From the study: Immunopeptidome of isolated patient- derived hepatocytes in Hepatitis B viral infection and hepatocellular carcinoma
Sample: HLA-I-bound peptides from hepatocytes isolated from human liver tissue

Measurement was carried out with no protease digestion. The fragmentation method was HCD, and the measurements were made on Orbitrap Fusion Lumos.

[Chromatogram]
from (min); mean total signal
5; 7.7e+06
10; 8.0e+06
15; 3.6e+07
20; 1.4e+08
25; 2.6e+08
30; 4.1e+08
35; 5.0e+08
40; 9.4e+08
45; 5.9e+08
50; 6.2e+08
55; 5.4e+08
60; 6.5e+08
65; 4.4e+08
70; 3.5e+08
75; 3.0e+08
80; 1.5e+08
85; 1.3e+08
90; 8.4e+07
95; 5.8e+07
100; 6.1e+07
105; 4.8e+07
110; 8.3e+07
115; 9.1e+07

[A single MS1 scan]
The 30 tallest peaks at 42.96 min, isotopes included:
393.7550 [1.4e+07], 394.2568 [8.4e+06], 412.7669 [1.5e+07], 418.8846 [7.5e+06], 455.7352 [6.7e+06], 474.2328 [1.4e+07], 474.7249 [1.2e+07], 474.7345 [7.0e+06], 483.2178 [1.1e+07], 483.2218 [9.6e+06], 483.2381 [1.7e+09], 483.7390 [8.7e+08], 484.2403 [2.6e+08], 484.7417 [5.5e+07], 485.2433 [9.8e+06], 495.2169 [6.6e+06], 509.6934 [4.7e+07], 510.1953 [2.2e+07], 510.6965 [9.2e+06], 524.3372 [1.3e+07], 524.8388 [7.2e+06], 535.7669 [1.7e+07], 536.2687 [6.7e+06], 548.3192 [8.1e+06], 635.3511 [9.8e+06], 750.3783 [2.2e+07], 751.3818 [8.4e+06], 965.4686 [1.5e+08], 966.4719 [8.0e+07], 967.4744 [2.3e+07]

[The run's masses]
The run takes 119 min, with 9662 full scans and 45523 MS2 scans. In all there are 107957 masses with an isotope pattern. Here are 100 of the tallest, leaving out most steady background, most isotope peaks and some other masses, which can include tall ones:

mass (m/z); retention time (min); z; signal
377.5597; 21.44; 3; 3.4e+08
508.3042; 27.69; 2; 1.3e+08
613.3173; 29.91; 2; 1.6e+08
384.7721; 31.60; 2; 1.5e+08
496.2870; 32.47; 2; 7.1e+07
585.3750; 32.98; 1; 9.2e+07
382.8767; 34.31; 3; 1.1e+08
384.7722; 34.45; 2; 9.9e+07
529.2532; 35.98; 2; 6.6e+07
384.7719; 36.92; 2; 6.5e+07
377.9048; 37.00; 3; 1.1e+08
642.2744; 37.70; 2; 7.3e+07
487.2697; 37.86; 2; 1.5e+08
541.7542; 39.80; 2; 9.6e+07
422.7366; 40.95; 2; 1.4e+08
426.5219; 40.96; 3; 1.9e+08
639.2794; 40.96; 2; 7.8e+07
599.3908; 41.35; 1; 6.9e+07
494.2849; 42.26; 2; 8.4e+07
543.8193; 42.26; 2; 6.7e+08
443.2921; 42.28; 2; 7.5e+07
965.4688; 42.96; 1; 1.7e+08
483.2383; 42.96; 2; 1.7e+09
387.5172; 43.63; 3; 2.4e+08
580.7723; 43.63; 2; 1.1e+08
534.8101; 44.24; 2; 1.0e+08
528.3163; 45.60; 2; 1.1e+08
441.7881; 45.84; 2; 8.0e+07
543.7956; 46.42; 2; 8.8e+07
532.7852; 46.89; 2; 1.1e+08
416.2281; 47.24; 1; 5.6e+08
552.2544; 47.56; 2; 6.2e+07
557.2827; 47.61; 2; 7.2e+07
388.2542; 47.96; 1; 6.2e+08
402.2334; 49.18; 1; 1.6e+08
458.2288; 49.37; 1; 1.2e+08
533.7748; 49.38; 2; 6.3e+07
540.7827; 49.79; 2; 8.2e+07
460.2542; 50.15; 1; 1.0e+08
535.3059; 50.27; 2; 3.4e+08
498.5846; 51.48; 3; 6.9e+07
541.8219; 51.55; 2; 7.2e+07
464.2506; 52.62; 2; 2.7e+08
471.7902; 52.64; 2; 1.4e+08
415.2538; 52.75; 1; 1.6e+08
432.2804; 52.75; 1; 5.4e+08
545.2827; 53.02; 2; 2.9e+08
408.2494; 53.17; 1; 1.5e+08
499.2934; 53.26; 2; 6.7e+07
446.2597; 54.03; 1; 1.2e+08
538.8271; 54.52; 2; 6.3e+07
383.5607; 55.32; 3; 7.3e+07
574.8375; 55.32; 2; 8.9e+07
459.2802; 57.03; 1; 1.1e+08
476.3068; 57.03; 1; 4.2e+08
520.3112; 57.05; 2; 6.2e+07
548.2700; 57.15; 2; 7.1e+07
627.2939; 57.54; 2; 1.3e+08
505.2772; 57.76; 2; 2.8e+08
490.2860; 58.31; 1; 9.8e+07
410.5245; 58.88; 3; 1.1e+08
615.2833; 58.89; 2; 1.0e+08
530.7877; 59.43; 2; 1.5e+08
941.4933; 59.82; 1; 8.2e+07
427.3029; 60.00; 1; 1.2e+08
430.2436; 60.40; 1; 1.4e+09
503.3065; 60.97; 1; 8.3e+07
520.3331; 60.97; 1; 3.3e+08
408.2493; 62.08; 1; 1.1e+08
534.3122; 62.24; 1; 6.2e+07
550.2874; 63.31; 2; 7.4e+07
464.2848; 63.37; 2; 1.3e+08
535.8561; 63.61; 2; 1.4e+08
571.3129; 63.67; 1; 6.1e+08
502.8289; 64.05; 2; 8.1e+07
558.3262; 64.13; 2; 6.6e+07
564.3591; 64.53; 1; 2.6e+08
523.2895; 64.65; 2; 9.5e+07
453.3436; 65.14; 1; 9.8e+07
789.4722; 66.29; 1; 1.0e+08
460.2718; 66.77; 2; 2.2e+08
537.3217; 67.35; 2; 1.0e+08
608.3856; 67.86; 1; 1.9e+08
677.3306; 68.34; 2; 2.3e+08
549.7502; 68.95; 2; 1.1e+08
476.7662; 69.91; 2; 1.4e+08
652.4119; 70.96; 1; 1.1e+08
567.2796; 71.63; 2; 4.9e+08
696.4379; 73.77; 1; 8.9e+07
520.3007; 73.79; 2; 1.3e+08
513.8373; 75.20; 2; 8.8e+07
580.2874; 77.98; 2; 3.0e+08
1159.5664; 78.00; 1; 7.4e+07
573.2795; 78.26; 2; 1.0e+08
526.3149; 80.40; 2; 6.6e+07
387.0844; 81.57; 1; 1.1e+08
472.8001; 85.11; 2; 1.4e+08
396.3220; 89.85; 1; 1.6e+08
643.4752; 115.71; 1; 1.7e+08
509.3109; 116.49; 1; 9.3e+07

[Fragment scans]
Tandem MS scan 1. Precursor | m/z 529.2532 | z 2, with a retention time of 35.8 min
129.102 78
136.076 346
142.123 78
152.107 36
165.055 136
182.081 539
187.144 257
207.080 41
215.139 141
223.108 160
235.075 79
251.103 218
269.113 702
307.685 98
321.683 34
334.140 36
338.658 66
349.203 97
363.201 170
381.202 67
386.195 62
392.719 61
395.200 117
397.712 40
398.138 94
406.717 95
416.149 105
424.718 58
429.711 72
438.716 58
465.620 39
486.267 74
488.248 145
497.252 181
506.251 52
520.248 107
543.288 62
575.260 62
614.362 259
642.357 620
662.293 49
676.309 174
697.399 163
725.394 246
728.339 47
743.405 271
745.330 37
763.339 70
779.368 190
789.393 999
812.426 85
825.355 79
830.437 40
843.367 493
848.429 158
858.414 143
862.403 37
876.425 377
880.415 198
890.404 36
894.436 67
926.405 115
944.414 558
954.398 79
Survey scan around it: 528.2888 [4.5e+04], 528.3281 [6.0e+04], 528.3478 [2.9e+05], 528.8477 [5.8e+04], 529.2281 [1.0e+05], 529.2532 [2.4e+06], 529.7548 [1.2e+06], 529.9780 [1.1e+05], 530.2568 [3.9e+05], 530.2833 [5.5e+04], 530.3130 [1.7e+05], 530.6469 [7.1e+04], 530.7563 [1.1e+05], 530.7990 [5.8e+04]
Possible sequences:
#1 LTDRGVM[Oxidation]SY (prob. 99%)
Source protein: Interferon regulatory factor 3 (IRF3, Q14653)
Ion assignments:
ion	m/z
b7	789.393
y2	269.113
b6	642.357
y8	944.414
y1	182.081
y7	843.367
b8	876.425
Y immonium	136.076
a6	614.362
a2	187.144
b7-CH4SO	725.394
y2-H2O	251.103
y8-CH4SO	880.415
y7-CH4SO	779.368
precursor-CH4SO++	497.252
a8	848.429
b8-H2O	858.414
b2	215.139
b7++	395.200
y8-H2O	926.405
precursor-H2O++	520.248
y3	416.149
y3-H2O	398.138
b8-CH4SO	812.426
internal M[Oxidation]S	235.075
y7-H2O	825.355
b4	486.267
b8-H2O++	429.711
b7-H2O++	386.195
b5	543.288
b8++	438.716
y6	728.339
internal M[Oxidation]S-CO	207.080
b6++	321.683

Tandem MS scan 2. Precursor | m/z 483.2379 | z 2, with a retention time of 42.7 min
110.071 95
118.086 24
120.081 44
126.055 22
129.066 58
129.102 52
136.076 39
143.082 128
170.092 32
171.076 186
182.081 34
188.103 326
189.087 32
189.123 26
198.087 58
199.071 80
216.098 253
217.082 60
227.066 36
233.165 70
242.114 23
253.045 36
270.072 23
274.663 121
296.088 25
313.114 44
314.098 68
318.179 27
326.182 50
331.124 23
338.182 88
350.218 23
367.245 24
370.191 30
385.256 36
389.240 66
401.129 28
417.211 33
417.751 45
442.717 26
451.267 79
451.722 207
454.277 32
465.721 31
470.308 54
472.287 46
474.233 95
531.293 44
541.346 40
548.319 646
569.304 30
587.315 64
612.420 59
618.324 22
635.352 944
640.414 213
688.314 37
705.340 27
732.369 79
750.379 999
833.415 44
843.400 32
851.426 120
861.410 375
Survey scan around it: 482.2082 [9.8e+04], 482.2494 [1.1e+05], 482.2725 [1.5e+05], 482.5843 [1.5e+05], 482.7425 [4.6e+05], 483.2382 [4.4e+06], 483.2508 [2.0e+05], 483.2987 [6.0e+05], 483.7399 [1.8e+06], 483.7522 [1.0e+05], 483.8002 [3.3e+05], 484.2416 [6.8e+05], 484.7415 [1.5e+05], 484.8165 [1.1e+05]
Possible sequences:
#1 NTDSPLRY (prob. 99%)
Source protein: Small ribosomal subunit protein uS2B (RPSA2, A0A8I5KQE6) (or a close relative)
Ion assignments:
ion	m/z
y6	750.379
y5	635.352
y4	548.319
a2	188.103
b2	216.098
y4++	274.663
y7	851.426
precursor-H2O++	474.233
y2	338.182
b2-NH3	199.071
y3	451.267
y6-H2O	732.369
b3-NH3	314.098
internal TD	217.082
b2-H2O	198.087
y7-H2O	833.415
b3-H2O	313.114
y4-NH3	531.293
Y immonium	136.076
y1	182.081
y7-H2O++	417.211
internal TD-CO	189.087
internal SPLR	454.277
b4-NH3	401.129
y5++	318.179
internal PLR	367.245
b3	331.124
y5-NH3	618.324

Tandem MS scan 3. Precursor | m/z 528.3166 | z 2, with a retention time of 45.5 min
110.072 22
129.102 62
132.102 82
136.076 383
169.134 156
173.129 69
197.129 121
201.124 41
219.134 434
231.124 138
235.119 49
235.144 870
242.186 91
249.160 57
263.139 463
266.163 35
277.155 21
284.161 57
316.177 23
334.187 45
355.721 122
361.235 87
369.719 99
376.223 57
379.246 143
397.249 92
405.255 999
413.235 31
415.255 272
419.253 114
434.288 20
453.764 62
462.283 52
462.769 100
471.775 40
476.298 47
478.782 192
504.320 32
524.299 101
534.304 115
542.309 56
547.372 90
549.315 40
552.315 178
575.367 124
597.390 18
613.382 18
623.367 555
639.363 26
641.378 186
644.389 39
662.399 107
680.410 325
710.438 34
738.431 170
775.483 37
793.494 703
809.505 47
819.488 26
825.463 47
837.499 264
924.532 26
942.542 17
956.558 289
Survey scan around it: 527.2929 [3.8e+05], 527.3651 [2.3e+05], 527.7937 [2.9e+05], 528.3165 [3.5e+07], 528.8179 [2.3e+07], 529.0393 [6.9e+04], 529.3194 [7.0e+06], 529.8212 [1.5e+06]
Possible sequences:
#1 VYIKHPVSL (prob. 99%)
Source protein: 26S proteasome non-ATPase regulatory subunit 8 (PSMD8, P48556)
Ion assignments:
ion	m/z
a2	235.144
y7	793.494
b5-H2O	623.367
b2	263.139
y2	219.134
Y immonium	136.076
y6	680.410
y8	956.558
y4	415.255
b7	837.499
y8++	478.782
b5	641.378
y5	552.315
b6	738.431
internal PV-CO	169.134
internal IKH	379.246
internal PV	197.129
y5-H2O	534.304
b7++	419.253
y6-H2O	662.399
b8++	462.769
b6++	369.719
y7++	397.249
internal IK	242.186
y1	132.102
b8-H2O++	453.764
internal YI-CO	249.160
internal PVS	284.161
b3	376.223
internal YIKH	542.309
internal KHPV	462.283
internal HP	235.119
a7	809.505
internal IKHP	476.298
internal HPV	334.187
y2-H2O	201.124
y7-H2O	775.483
internal KH	266.163
a6	710.438
b4	504.320
b8	924.532
b7-H2O	819.488
H immonium	110.072
internal YI	277.155
a5	613.382

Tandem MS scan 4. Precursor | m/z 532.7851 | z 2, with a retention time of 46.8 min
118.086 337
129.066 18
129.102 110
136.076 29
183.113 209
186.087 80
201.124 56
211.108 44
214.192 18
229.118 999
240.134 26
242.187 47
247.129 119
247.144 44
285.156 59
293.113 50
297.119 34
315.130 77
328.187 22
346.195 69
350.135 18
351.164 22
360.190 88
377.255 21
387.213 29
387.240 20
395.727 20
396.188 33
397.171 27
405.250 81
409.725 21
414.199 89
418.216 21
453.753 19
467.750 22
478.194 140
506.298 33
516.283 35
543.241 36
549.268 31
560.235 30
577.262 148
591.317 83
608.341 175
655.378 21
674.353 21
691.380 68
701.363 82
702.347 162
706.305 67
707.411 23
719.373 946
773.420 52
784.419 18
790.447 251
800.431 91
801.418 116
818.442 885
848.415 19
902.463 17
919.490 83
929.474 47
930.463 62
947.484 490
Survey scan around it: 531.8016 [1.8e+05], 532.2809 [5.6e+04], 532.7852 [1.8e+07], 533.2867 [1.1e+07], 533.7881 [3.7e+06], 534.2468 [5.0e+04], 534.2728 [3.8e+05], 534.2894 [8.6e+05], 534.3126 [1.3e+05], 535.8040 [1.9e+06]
Possible sequences:
#1 KIYEGQVEV (prob. 99%)
Source protein: Large ribosomal subunit protein uL18 (RPL5, P46777)
Ion assignments:
ion	m/z
y2-H2O	229.118
b6	719.373
b7	818.442
b8	947.484
y1	118.086
a7	790.447
b6-NH3	702.347
internal YEGQ	478.194
y2	247.129
b7-NH3	801.418
b7-H2O	800.431
internal EGQV	414.199
b6++	360.190
b5	591.317
a8	919.490
b6-H2O	701.363
b3	405.250
internal GQ	186.087
internal EGQ	315.130
y3	346.195
a6	691.380
b8-NH3	930.463
internal GQV	285.156
internal YE	293.113
b2	242.187
b8-H2O	929.474
b4-H2O	516.283
internal EGQ-H2O	297.119
Y immonium	136.076
y3-H2O	328.187
b7++	409.725
a3	377.255
b3-H2O	387.240
internal YEG	350.135
a2	214.192

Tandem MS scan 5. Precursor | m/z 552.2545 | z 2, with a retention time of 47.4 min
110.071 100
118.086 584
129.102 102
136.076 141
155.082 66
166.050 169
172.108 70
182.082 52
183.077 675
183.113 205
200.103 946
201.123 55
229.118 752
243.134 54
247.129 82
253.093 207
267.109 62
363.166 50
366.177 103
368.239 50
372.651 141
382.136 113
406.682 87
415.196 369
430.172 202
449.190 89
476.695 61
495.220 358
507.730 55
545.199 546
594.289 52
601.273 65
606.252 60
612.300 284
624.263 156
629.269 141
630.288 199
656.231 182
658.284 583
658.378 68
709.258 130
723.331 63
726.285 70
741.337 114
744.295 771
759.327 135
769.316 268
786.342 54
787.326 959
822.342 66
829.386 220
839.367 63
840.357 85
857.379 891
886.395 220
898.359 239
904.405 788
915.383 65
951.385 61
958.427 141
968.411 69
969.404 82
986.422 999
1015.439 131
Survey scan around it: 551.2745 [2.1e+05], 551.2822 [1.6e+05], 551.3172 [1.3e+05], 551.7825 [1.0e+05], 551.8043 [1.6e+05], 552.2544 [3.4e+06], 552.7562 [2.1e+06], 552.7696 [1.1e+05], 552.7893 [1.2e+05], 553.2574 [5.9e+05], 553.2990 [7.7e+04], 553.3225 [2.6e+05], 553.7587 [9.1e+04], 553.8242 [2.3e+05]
Possible sequences:
#1 AQYEHDLEV (prob. 99%)
Source protein: GTP-binding nuclear protein Ran (RAN, P62826)
Ion assignments:
ion	m/z
b8	986.422
b2	200.103
b7	857.379
y7	904.405
b6	744.295
y2-H2O	229.118
b2-NH3	183.077
y1	118.086
internal YEHD	545.199
internal EHDL	495.220
y5	612.300
y7-H2O	886.395
a7	829.386
internal HD	253.093
internal YEH	430.172
Y immonium	136.076
b5	629.269
a8	958.427
b6++	372.651
y8-NH3	1015.439
y6	741.337
internal EHD	382.136
internal HDL	366.177
H immonium	110.071
b7-NH3	840.357
b8-NH3	969.404
y2	247.129
a2	172.108
b6-H2O	726.285
b8-H2O	968.411
a5	601.273
y6-H2O	723.331
b7-H2O	839.367
internal EH	267.109
y8-H2O++	507.730
internal LE	243.134
y5-H2O	594.289
b3	363.166

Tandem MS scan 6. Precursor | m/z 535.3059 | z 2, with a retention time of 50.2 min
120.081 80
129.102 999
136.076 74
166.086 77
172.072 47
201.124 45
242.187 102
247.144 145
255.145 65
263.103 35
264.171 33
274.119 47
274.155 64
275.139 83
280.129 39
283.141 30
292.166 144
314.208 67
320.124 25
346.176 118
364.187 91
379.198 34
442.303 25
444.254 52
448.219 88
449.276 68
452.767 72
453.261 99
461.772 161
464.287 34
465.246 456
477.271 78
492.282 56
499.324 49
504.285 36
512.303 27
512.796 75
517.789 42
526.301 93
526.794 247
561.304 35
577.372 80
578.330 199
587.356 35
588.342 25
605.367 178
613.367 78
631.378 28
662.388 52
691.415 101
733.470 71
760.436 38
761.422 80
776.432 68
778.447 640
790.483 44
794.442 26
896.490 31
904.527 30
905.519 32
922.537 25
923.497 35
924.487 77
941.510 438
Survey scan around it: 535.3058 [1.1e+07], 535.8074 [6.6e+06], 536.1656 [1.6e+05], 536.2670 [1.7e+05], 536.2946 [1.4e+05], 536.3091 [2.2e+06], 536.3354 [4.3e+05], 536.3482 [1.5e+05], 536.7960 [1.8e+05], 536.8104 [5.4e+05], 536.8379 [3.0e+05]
Possible sequences:
#1 KYSLIKGNF (prob. 99%)
Source protein: Protein S100-A8 (S100A8, P05109)
Ion assignments:
ion	m/z
y7	778.447
y4	465.246
y8	941.510
precursor-NH3++	526.794
y5	578.330
b5	605.367
b2	292.166
internal YSL-H2O	346.176
internal IK	242.187
y6	691.415
precursor-H2O++	526.301
internal YSL	364.187
y4-NH3	448.219
b2-NH3	275.139
a5	577.372
y7-NH3	761.422
F immonium	120.081
internal YSLI	477.271
y8-NH3	924.487
y1	166.086
Y immonium	136.076
b8++	452.767
internal SLI	314.208
b2-H2O	274.155
b4	492.282
b8-NH3++	444.254
internal GN	172.072
internal SL	201.124
b7	790.483
y2	280.129
y7-H2O	760.436
y2-NH3	263.103
b5-H2O	587.356
y5-NH3	561.304
y8-H2O	923.497
a4	464.287
b3	379.198
a2	264.171
b8	904.527
b5-NH3	588.342
y3-NH3	320.124
internal SLIK	442.303

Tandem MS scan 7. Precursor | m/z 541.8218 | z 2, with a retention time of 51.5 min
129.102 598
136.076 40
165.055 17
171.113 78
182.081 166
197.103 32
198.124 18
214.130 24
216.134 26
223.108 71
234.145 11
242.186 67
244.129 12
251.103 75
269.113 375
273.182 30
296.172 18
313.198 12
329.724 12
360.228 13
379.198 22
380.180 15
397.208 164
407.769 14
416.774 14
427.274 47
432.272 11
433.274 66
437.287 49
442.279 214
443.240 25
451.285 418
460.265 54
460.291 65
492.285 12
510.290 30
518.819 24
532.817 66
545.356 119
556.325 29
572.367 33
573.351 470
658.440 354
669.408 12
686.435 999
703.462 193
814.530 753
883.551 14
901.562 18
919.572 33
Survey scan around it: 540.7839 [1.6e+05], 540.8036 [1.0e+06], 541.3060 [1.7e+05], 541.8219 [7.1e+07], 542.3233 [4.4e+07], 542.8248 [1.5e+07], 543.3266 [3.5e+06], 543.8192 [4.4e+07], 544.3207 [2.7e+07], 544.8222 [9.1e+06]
Possible sequences:
#1 GRVFIIKSY (prob. 99%)
Source protein: YTH domain-containing family protein 2 (YTHDF2, Q9Y5A9) (or a close relative)
Ion assignments:
ion	m/z
b6	686.435
b7	814.530
b5	573.351
b8++	451.285
y2	269.113
a6	658.440
b8-H2O++	442.279
y1	182.081
y3	397.208
a5	545.356
y2-H2O	251.103
internal IK	242.186
precursor-H2O++	532.817
b4	460.265
Y immonium	136.076
b2-NH3	197.103
y4	510.290
b5-NH3	556.325
internal KS	216.134
b4-NH3	443.240
b2	214.130
y3-H2O	379.198
internal KS-H2O	198.124
b8	901.562
b3-NH3	296.172
y3-NH3	380.180
b8-H2O	883.551
b7++	407.769
internal VFI	360.228
b6-NH3	669.408
y4-H2O	492.285
b3	313.198
a4	432.272

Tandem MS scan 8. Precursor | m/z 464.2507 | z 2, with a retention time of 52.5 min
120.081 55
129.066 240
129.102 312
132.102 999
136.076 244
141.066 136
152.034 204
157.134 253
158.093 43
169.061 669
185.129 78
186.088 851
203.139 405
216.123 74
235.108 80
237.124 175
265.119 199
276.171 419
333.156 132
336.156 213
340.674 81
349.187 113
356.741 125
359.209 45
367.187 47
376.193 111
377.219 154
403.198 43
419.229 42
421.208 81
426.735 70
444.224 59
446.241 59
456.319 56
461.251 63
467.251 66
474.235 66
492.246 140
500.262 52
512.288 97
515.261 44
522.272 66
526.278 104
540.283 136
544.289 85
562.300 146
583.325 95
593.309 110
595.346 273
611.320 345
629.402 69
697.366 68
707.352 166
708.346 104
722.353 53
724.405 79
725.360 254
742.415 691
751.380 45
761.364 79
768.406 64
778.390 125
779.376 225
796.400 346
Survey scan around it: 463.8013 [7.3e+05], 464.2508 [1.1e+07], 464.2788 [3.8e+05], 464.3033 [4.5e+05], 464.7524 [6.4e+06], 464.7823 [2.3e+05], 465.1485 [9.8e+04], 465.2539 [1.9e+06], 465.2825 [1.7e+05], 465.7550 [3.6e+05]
Possible sequences:
#1 GQFKTYAI (prob. 99%)
Source protein: Small ribosomal subunit protein eS21 (RPS21, P63220)
Ion assignments:
ion	m/z
y1	132.102
b2	186.088
y6	742.415
b2-NH3	169.061
internal FK	276.171
y2	203.139
b7	796.400
y5	595.346
b6	725.360
Y immonium	136.076
b7-NH3	779.376
internal TYA	336.156
internal TY	265.119
internal TY-CO	237.124
b6-H2O	707.352
internal FKT	377.219
b5	562.300
internal FKTY	540.283
b3	333.156
b7-H2O	778.390
b5-H2O	544.289
internal YA	235.108
y6-H2O	724.405
y2-H2O	185.129
y7-H2O++	426.735
a6	697.366
y4	467.251
a7	768.406
b4	461.251
b4-NH3	444.224
F immonium	120.081
internal FKT-H2O	359.209
a2	158.093

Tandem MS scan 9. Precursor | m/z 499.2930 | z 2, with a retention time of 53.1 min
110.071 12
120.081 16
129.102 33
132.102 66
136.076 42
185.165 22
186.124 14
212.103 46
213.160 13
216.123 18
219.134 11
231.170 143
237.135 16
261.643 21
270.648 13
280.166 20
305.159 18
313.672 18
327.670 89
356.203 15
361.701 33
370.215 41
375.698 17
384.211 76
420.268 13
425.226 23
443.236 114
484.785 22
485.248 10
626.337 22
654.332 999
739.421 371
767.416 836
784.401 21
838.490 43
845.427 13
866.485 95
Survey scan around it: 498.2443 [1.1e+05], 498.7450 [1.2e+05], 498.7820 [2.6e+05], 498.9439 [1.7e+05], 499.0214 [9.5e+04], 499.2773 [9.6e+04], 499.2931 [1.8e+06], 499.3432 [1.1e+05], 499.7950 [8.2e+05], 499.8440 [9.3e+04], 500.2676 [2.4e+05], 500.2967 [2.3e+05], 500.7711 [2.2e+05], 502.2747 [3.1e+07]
Possible sequences:
#1 RQASPNIVI (prob. 99%)
Source protein: Ras-related protein Rab-5C (RAB5C, P51148) (or a close relative)
Ion assignments:
ion	m/z
b6	654.332
b7	767.416
a7	739.421
y2	231.170
b4	443.236
b8	866.485
b6++	327.670
b7++	384.211
y1	132.102
internal PN	212.103
a8	838.490
b4-H2O	425.226
a6	626.337
b5-H2O++	261.643
b7-NH3++	375.698
b3	356.203
y2-H2O	213.160
b5++	270.648

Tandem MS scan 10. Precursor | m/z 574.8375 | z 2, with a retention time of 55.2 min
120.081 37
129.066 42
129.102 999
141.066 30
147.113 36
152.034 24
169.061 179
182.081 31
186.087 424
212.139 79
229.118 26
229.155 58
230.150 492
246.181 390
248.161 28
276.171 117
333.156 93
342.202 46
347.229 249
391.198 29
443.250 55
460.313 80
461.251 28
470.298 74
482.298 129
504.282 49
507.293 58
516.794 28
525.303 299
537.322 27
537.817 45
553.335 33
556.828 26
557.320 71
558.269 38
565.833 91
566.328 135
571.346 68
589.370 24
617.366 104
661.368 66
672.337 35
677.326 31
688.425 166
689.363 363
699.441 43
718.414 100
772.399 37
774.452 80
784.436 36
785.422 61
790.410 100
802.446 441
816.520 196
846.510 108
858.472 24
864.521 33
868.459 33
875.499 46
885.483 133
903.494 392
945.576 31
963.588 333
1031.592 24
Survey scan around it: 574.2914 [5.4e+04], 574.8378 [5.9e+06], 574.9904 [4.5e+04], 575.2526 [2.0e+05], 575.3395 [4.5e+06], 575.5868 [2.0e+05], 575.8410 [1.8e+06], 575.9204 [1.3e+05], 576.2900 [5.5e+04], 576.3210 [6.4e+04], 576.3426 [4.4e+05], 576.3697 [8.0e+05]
Possible sequences:
#1 GQFKDIITKV (prob. 99%)
Source protein: Clathrin heavy chain 1 (CLTC, Q00610) (or a close relative)
Ion assignments:
ion	m/z
internal TK	230.150
b7	802.446
b2	186.087
b8	903.494
y2	246.181
b6	689.363
y8	963.588
y3	347.229
y7	816.520
b2-NH3	169.061
y6	688.425
precursor-NH3++	566.328
b8-H2O	885.483
y8++	482.298
internal FK	276.171
b3	333.156
precursor-H2O++	565.833
a7	774.452
y4	460.313
internal TK-H2O	212.139
internal KDII	470.298
a6	661.368
b7-NH3	785.422
b9-H2O++	507.293
y2-NH3	229.155
b8-H2O++	443.250
internal FKDI	504.282
internal DII	342.202
a8	875.499
y9-NH3++	537.817
b5-H2O	558.269
F immonium	120.081
b7-H2O	784.436
b6-NH3	672.337
y8-H2O	945.576
internal FKD	391.198
b4	461.251
y9-H2O++	537.322
internal DI	229.118
b9	1031.592

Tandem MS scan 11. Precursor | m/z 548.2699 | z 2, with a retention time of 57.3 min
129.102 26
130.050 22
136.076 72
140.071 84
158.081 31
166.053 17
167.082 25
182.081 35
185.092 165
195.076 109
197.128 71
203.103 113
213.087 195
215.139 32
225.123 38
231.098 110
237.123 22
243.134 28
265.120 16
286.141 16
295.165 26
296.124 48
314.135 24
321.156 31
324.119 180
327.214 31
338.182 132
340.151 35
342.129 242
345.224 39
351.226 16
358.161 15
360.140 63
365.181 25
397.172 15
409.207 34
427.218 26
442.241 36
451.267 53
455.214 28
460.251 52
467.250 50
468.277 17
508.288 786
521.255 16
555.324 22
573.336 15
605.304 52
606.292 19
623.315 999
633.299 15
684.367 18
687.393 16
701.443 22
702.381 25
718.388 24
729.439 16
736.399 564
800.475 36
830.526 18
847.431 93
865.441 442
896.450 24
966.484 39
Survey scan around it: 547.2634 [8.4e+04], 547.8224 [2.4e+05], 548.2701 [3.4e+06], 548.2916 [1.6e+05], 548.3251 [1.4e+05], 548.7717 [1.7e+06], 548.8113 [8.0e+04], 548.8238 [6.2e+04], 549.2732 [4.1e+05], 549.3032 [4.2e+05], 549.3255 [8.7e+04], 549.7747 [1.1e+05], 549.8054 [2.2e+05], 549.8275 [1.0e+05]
Possible sequences:
#1 ETELDGLRY (prob. 99%)
Source protein: 3-hydroxyanthranilate 3,4-dioxygenase (HAAO, P46952)
Ion assignments:
ion	m/z
y5	623.315
y4	508.288
y6	736.399
y7	865.441
b3-H2O	342.129
b2-H2O	213.087
y2	338.182
a2	203.103
b2	231.098
y7-H2O	847.431
Y immonium	136.076
b3	360.140
y3	451.267
y5-H2O	605.304
y8	966.484
internal EL-H2O	225.123
internal DGLR	442.241
y1	182.081
internal ELD-H2O	340.151
internal EL-CO	215.139
y2-NH3	321.156
internal GLR	327.214
internal EL	243.134
b4-H2O	455.214
b8-H2O	896.450
y6-H2O	718.388
y5-NH3	606.292
internal LDG	286.141
internal ELD	358.161

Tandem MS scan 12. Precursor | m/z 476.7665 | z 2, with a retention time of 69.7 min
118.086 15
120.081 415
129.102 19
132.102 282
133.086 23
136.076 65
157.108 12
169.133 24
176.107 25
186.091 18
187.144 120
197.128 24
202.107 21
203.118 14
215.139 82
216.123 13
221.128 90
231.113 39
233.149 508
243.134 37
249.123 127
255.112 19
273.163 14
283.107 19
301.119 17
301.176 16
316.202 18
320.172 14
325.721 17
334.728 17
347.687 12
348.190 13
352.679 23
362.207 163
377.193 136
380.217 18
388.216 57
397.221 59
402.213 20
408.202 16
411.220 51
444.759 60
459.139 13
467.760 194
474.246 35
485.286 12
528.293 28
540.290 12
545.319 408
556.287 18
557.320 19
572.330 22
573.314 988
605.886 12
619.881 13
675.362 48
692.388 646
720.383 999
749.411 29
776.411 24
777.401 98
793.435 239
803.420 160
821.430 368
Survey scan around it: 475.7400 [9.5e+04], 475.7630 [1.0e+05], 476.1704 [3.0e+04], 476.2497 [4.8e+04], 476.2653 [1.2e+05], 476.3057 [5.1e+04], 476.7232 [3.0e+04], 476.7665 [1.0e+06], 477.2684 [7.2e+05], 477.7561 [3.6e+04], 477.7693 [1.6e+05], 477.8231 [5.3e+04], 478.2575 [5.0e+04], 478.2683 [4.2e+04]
Possible sequences:
#1 RYGPVFTI (prob. 99%)
Source protein: Cytochrome P450 2A6 (CYP2A6, P11509) (or a close relative)
Ion assignments:
ion	m/z
b6	720.383
b5	573.314
a6	692.388
y2	233.149
F immonium	120.081
a5	545.319
b7	821.430
y1	132.102
a7	793.435
precursor-H2O++	467.760
y3-H2O	362.207
b7-H2O	803.420
b3	377.193
internal FT	249.123
internal FT-CO	221.128
y2-H2O	215.139
Y immonium	136.076
b7++	411.220
internal FT-H2O	231.113
b4	474.246
internal PV-CO	169.133
internal PV	197.128
b7-H2O++	402.213
b5-NH3	556.287
y3	380.217
b2	320.172
internal VFT	348.190

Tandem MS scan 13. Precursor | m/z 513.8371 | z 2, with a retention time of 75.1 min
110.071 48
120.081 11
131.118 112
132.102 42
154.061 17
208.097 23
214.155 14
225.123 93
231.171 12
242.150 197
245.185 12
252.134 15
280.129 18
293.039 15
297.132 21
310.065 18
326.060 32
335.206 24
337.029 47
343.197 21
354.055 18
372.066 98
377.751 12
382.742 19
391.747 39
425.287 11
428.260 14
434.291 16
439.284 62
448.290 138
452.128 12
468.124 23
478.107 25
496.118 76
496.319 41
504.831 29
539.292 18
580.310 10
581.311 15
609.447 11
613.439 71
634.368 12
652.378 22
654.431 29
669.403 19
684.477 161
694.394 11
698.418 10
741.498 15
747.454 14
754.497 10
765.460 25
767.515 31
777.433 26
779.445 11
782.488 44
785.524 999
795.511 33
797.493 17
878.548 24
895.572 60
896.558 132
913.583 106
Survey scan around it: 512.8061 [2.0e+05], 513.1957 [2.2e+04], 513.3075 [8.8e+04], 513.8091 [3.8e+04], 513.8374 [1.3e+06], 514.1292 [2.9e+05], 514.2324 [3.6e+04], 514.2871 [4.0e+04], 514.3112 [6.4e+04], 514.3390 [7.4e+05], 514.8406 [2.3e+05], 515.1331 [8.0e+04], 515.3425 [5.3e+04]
Possible sequences:
#1 IQTAVRLLL (prob. 99%)
Source protein: Histone H2B type 1-C/E/F/G/I (H2BC4, P62807) (or a close relative)
Ion assignments:
ion	m/z
y7	785.524
b2	242.150
y6	684.477
b8++	448.290
y8-NH3	896.558
y8	913.583
b2-NH3	225.123
y5	613.439
b8-H2O++	439.284
b8	895.572
b7	782.488
y1	132.102
b7++	391.747
y7-H2O	767.515
precursor-H2O++	504.831
b7-NH3	765.460
b6++	335.206
b8-NH3	878.548
b6-NH3	652.378
b3	343.197
b6	669.403
b7-H2O++	382.742
a2	214.155
internal TAVR	428.260
y2	245.185
a7	754.497

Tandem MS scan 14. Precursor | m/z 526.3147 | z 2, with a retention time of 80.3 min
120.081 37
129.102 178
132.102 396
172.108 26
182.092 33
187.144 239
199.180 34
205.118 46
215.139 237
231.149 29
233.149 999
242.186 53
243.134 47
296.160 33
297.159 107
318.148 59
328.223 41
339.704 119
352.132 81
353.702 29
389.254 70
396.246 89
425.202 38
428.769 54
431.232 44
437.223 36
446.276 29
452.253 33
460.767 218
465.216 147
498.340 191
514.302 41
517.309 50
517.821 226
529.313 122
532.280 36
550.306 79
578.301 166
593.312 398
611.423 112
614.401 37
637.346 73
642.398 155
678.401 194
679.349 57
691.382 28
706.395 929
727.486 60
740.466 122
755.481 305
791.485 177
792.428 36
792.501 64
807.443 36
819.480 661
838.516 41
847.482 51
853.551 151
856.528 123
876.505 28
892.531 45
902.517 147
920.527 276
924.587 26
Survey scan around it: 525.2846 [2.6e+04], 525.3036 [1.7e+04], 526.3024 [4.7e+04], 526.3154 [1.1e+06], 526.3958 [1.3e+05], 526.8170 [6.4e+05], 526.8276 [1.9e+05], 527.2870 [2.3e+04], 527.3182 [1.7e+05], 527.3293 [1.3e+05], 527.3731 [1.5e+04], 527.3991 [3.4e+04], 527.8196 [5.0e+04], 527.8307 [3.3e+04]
Possible sequences:
#1 KLFGM[Oxidation]IITI (prob. 99%)
Source protein: Protein transport protein Sec61 subunit alpha isoform 1 (SEC61A1, P61619) (or a close relative)
Ion assignments:
ion	m/z
y2	233.149
b6	706.395
b7	819.480
b5	593.312
y1	132.102
b7-CH4SO	755.481
b8	920.527
y2-H2O	215.139
b8++	460.767
a6	678.401
a7	791.485
b6-CH4SO	642.398
internal LFGM[Oxidation]	465.216
b8-H2O	902.517
b8-CH4SO	856.528
b5-CH4SO	529.313
b5++	297.159
internal FGM[Oxidation]	352.132
b3	389.254
internal GM[Oxidation]I	318.148
b2	242.186
precursor-H2O++	517.309
a8	892.531
internal GM[Oxidation]II	431.232
y3-H2O	328.223
F immonium	120.081
y7-H2O	792.428
b8-NH3++	452.253
b4	446.276
b6++	353.702

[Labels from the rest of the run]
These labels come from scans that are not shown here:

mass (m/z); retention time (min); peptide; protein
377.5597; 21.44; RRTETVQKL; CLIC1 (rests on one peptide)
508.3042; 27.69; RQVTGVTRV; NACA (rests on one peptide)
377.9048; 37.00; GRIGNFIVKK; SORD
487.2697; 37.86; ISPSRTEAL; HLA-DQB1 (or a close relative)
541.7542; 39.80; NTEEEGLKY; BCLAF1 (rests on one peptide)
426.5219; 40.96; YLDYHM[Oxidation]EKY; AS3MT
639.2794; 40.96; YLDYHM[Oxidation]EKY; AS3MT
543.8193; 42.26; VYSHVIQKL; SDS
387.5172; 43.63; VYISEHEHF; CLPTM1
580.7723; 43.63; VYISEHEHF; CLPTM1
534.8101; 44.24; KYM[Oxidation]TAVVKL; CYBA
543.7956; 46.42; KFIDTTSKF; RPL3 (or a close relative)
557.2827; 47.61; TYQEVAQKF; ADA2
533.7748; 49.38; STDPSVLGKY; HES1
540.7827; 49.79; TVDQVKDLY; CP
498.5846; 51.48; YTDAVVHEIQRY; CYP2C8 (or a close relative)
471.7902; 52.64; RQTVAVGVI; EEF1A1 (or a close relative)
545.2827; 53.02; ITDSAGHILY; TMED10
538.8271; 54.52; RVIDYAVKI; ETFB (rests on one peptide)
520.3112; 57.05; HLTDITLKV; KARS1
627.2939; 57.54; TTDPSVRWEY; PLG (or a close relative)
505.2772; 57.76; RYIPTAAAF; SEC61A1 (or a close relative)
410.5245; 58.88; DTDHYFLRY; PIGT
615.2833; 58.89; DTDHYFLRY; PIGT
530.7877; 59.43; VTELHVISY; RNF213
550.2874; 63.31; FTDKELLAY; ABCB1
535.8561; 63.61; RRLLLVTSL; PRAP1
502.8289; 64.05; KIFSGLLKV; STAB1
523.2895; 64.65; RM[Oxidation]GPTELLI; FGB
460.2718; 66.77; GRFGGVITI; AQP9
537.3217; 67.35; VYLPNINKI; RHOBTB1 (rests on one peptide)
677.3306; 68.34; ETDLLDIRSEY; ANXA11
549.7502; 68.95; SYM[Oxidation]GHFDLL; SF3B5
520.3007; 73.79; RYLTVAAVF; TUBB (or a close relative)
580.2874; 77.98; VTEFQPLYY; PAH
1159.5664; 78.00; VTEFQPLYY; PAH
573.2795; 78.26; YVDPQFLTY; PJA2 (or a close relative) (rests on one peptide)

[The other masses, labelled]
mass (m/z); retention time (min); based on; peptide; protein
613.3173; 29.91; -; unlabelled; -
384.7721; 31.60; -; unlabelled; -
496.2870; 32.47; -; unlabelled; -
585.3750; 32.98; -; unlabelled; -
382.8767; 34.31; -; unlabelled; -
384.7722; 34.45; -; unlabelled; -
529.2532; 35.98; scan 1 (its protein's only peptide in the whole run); LTDRGVM[Oxidation]SY; IRF3 (rests on one peptide)
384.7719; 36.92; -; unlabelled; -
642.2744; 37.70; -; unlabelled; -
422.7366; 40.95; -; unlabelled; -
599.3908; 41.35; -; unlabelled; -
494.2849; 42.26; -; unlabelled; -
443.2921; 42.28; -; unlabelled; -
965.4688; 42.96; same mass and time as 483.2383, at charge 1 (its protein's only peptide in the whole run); NTDSPLRY; RPSA2 (or a close relative) (rests on one peptide)
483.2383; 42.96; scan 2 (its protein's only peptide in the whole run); NTDSPLRY; RPSA2 (or a close relative) (rests on one peptide)
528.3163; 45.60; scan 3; VYIKHPVSL; PSMD8
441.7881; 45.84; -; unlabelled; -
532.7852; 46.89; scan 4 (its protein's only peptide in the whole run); KIYEGQVEV; RPL5 (rests on one peptide)
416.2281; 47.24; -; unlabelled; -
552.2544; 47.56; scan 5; AQYEHDLEV; RAN
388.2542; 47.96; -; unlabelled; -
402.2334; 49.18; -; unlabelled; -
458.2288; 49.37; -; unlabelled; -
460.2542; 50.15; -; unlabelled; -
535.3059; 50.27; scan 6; KYSLIKGNF; S100A8
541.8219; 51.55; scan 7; GRVFIIKSY; YTHDF2 (or a close relative)
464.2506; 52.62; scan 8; GQFKTYAI; RPS21
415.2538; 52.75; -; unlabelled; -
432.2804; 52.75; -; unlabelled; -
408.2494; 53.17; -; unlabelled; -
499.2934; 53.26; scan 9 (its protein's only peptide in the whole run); RQASPNIVI; RAB5C (or a close relative) (rests on one peptide)
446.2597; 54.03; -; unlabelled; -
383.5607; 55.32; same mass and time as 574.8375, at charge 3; GQFKDIITKV; CLTC (or a close relative)
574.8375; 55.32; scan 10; GQFKDIITKV; CLTC (or a close relative)
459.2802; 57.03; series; likely an ethoxylated polymer, one of a series 44.026 Da apart in neutral mass; -
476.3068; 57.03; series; likely an ethoxylated polymer, one of a series 44.026 Da apart in neutral mass; -
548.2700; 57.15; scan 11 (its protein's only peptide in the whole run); ETELDGLRY; HAAO (rests on one peptide)
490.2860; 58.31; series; likely an ethoxylated polymer, one of a series 44.026 Da apart in neutral mass; -
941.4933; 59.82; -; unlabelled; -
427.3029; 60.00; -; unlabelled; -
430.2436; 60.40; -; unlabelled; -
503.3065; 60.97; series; likely an ethoxylated polymer, one of a series 44.026 Da apart in neutral mass; -
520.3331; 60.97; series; likely an ethoxylated polymer, one of a series 44.026 Da apart in neutral mass; -
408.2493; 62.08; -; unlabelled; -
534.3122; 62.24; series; likely an ethoxylated polymer, one of a series 44.026 Da apart in neutral mass; -
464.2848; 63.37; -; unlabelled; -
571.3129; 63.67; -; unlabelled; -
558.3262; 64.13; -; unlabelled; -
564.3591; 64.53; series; likely an ethoxylated polymer, one of a series 44.026 Da apart in neutral mass; -
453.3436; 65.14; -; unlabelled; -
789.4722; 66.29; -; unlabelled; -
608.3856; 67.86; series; likely an ethoxylated polymer, one of a series 44.026 Da apart in neutral mass; -
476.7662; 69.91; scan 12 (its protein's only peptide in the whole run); RYGPVFTI; CYP2A6 (or a close relative) (rests on one peptide)
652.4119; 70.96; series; likely an ethoxylated polymer, one of a series 44.026 Da apart in neutral mass; -
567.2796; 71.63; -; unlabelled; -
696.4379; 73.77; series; likely an ethoxylated polymer, one of a series 44.026 Da apart in neutral mass; -
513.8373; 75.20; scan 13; IQTAVRLLL; H2BC4 (or a close relative)
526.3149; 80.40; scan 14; KLFGM[Oxidation]IITI; SEC61A1 (or a close relative)
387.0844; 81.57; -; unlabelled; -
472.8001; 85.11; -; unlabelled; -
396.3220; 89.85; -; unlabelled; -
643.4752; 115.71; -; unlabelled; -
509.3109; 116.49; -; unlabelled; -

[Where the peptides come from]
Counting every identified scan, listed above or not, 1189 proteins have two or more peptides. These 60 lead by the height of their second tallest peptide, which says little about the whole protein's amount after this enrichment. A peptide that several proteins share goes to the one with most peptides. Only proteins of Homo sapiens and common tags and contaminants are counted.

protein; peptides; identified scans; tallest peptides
Protein transport protein Sec61 subunit alpha isoform 1 (SEC61A1, P61619); 5; 7; 2.8e+08 6.6e+07 2.8e+07
Clathrin heavy chain 1 (CLTC, Q00610); 17; 18; 8.9e+07 6.2e+07 4.3e+07
Elongation factor 1-alpha 1 (EEF1A1, P68104) (or a close relative); 12; 12; 1.4e+08 5.7e+07 7.5e+06
E3 ubiquitin-protein ligase RNF213 (RNF213, Q63HN8); 12; 13; 1.5e+08 4.6e+07 3.5e+07
L-serine dehydratase/L-threonine deaminase (SDS, P20132); 8; 12; 6.7e+08 4.6e+07 2.9e+07
Phosphatidylcholine translocator ABCB4 (ABCB4, P21439); 4; 4; 4.9e+07 4.5e+07 4.3e+07
Cytoplasmic FMR1-interacting protein 1 (CYFIP1, Q7L576); 11; 11; 3.7e+07 3.3e+07 1.9e+07
Fibrinogen beta chain (FGB, P02675); 4; 4; 9.5e+07 3.3e+07 4.7e+05
Cytochrome P450 2E1 (CYP2E1, P05181); 13; 14; 5.0e+07 2.9e+07 2.2e+06
Poly(rC)-binding protein 1 (PCBP1, Q15365); 6; 7; 3.0e+07 2.8e+07 2.4e+07
Histone H2B type 1-C/E/F/G/I (H2BC4, P62807) (or a close relative); 22; 22; 8.8e+07 2.7e+07 2.1e+06
Signal transducer and activator of transcription 3 (STAT3, P40763); 9; 10; 4.6e+07 2.6e+07 1.0e+07
Proline-rich acidic protein 1 (PRAP1, Q96NZ9); 2; 4; 1.4e+08 2.4e+07
Phenylalanine-4-hydroxylase (PAH, P00439); 6; 12; 3.0e+08 2.2e+07 7.9e+06
Perilipin-2 (PLIN2, Q99541); 6; 6; 4.2e+07 2.1e+07 3.5e+06
eIF5-mimic protein 2 (BZW1, Q7L1Q6); 3; 3; 3.1e+07 2.0e+07 5.5e+06
Hemoglobin subunit alpha (HBA1, P69905); 73; 76; 3.0e+07 1.9e+07 1.6e+07
Hemoglobin subunit beta (HBB, P68871); 46; 50; 4.1e+07 1.6e+07 1.4e+07
Actin, cytoplasmic 1 (ACTB, P60709); 31; 31; 2.6e+07 1.6e+07 4.1e+06
Myosin-9 (MYH9, P35579); 11; 11; 2.2e+07 1.6e+07 1.3e+07
Protein-glutamine gamma-glutamyltransferase 2 (TGM2, P21980); 6; 7; 5.7e+07 1.6e+07 3.0e+06
Phosphoinositide 3-kinase adapter protein 1 (PIK3AP1, Q6ZUJ8); 5; 5; 1.7e+07 1.6e+07 1.4e+06
AP-2 complex subunit sigma (AP2S1, P53680); 4; 4; 1.8e+07 1.6e+07 7.0e+05
Heterogeneous nuclear ribonucleoprotein L (HNRNPL, P14866); 3; 4; 2.8e+07 1.6e+07 2.3e+05
Carbamoyl-phosphate synthase [ammonia], mitochondrial (CPS1, P31327); 48; 50; 1.5e+07 1.5e+07 4.5e+06
Sialoadhesin (SIGLEC1, Q9BZZ2); 7; 8; 4.8e+07 1.5e+07 8.0e+06
Aldehyde oxidase (AOX1, Q06278); 6; 6; 5.1e+07 1.5e+07 5.4e+06
Histone H3.2 (H3C15, Q71DI3) (or a close relative); 5; 5; 1.5e+07 1.5e+07 3.5e+06
Long-chain-fatty-acid--CoA ligase 1 (ACSL1, P33121); 9; 10; 2.2e+07 1.4e+07 7.6e+06
Microtubule-actin cross-linking factor 1, isoforms 1/2/3/4/5 (MACF1, Q9UPN3); 9; 10; 1.7e+07 1.4e+07 8.2e+06
HLA class I histocompatibility antigen, A alpha chain (HLA-A, P04439); 42; 42; 1.9e+07 1.3e+07 1.2e+07
Annexin A11 (ANXA11, P50995); 5; 7; 2.3e+08 1.3e+07 3.2e+06
Elongation factor 2 (EEF2, P13639); 6; 6; 3.2e+07 1.3e+07 4.3e+06
Cold shock domain-containing protein E1 (CSDE1, O75534); 5; 5; 2.4e+07 1.3e+07 6.2e+05
Immunoglobulin G-binding protein A (spa, P38507, Staphylococcus aureus), a common contaminant; 68; 69; 3.6e+07 1.2e+07 7.3e+06
Tubulin beta chain (TUBB, P07437); 20; 22; 1.3e+08 1.2e+07 7.8e+06
Putative lipid scramblase CLPTM1 (CLPTM1, O96005); 7; 8; 1.1e+08 1.2e+07 1.1e+07
Bax inhibitor 1 (TMBIM6, P55061); 5; 6; 2.3e+07 1.2e+07 2.6e+06
Dual specificity protein phosphatase 1 (DUSP1, P28562); 3; 3; 2.1e+07 1.2e+07 1.1e+06
Beta-2-microglobulin (B2M, P61769); 25; 25; 1.4e+07 1.1e+07 1.1e+07
Unconventional myosin-Ib (MYO1B, O43795); 6; 6; 2.9e+07 1.1e+07 2.5e+06
Protein flightless-1 homolog (FLII, Q13045); 4; 4; 3.0e+07 1.1e+07 4.8e+06
Interferon-induced helicase C domain-containing protein 1 (IFIH1, Q9BYX4); 3; 3; 2.6e+07 1.1e+07 1.3e+06
Prelamin-A/C (LMNA, P02545); 3; 3; 3.1e+07 1.1e+07 1.8e+06
Tensin-2 (TNS2, Q63HR2); 2; 2; 4.2e+07 1.1e+07
RNA-binding protein 4 (RBM4, Q9BWF3); 2; 2; 1.3e+07 1.1e+07
TBC1 domain family member 8 (TBC1D8, O95759); 4; 4; 1.7e+07 1.0e+07 2.6e+05
Protein mono-ADP-ribosyltransferase PARP14 (PARP14, Q460N5); 6; 6; 2.1e+07 9.6e+06 3.0e+06
Transcription factor SOX-9 (SOX9, P48436); 2; 2; 4.9e+07 9.4e+06
Apolipoprotein C-III (APOC3, P02656); 7; 7; 1.3e+07 9.1e+06 3.4e+06
ATP-dependent RNA helicase DDX3X (DDX3X, O00571) (or a close relative); 2; 3; 1.1e+07 9.1e+06
Growth factor receptor-bound protein 2 (GRB2, P62993); 2; 2; 4.2e+07 9.1e+06
Apolipoprotein A-II (APOA2, P02652); 3; 3; 2.1e+07 8.9e+06 2.4e+05
Cold-inducible RNA-binding protein (CIRBP, Q14011); 2; 2; 1.6e+07 8.9e+06
DNA-binding protein inhibitor ID-3 (ID3, Q02535); 3; 3; 1.8e+07 8.7e+06 1.4e+05
Non-POU domain-containing octamer-binding protein (NONO, Q15233); 5; 5; 1.7e+07 8.6e+06 2.2e+06
Lysine--tRNA ligase (KARS1, Q15046); 4; 5; 6.2e+07 8.6e+06 6.5e+06
Eukaryotic initiation factor 4A-I (EIF4A1, P60842); 8; 9; 1.6e+07 8.0e+06 1.2e+06
Protein unc-45 homolog A (UNC45A, Q9H3U1); 3; 3; 2.0e+07 8.0e+06 2.1e+06
Sorbitol dehydrogenase (SORD, Q00796); 2; 3; 1.1e+08 7.9e+06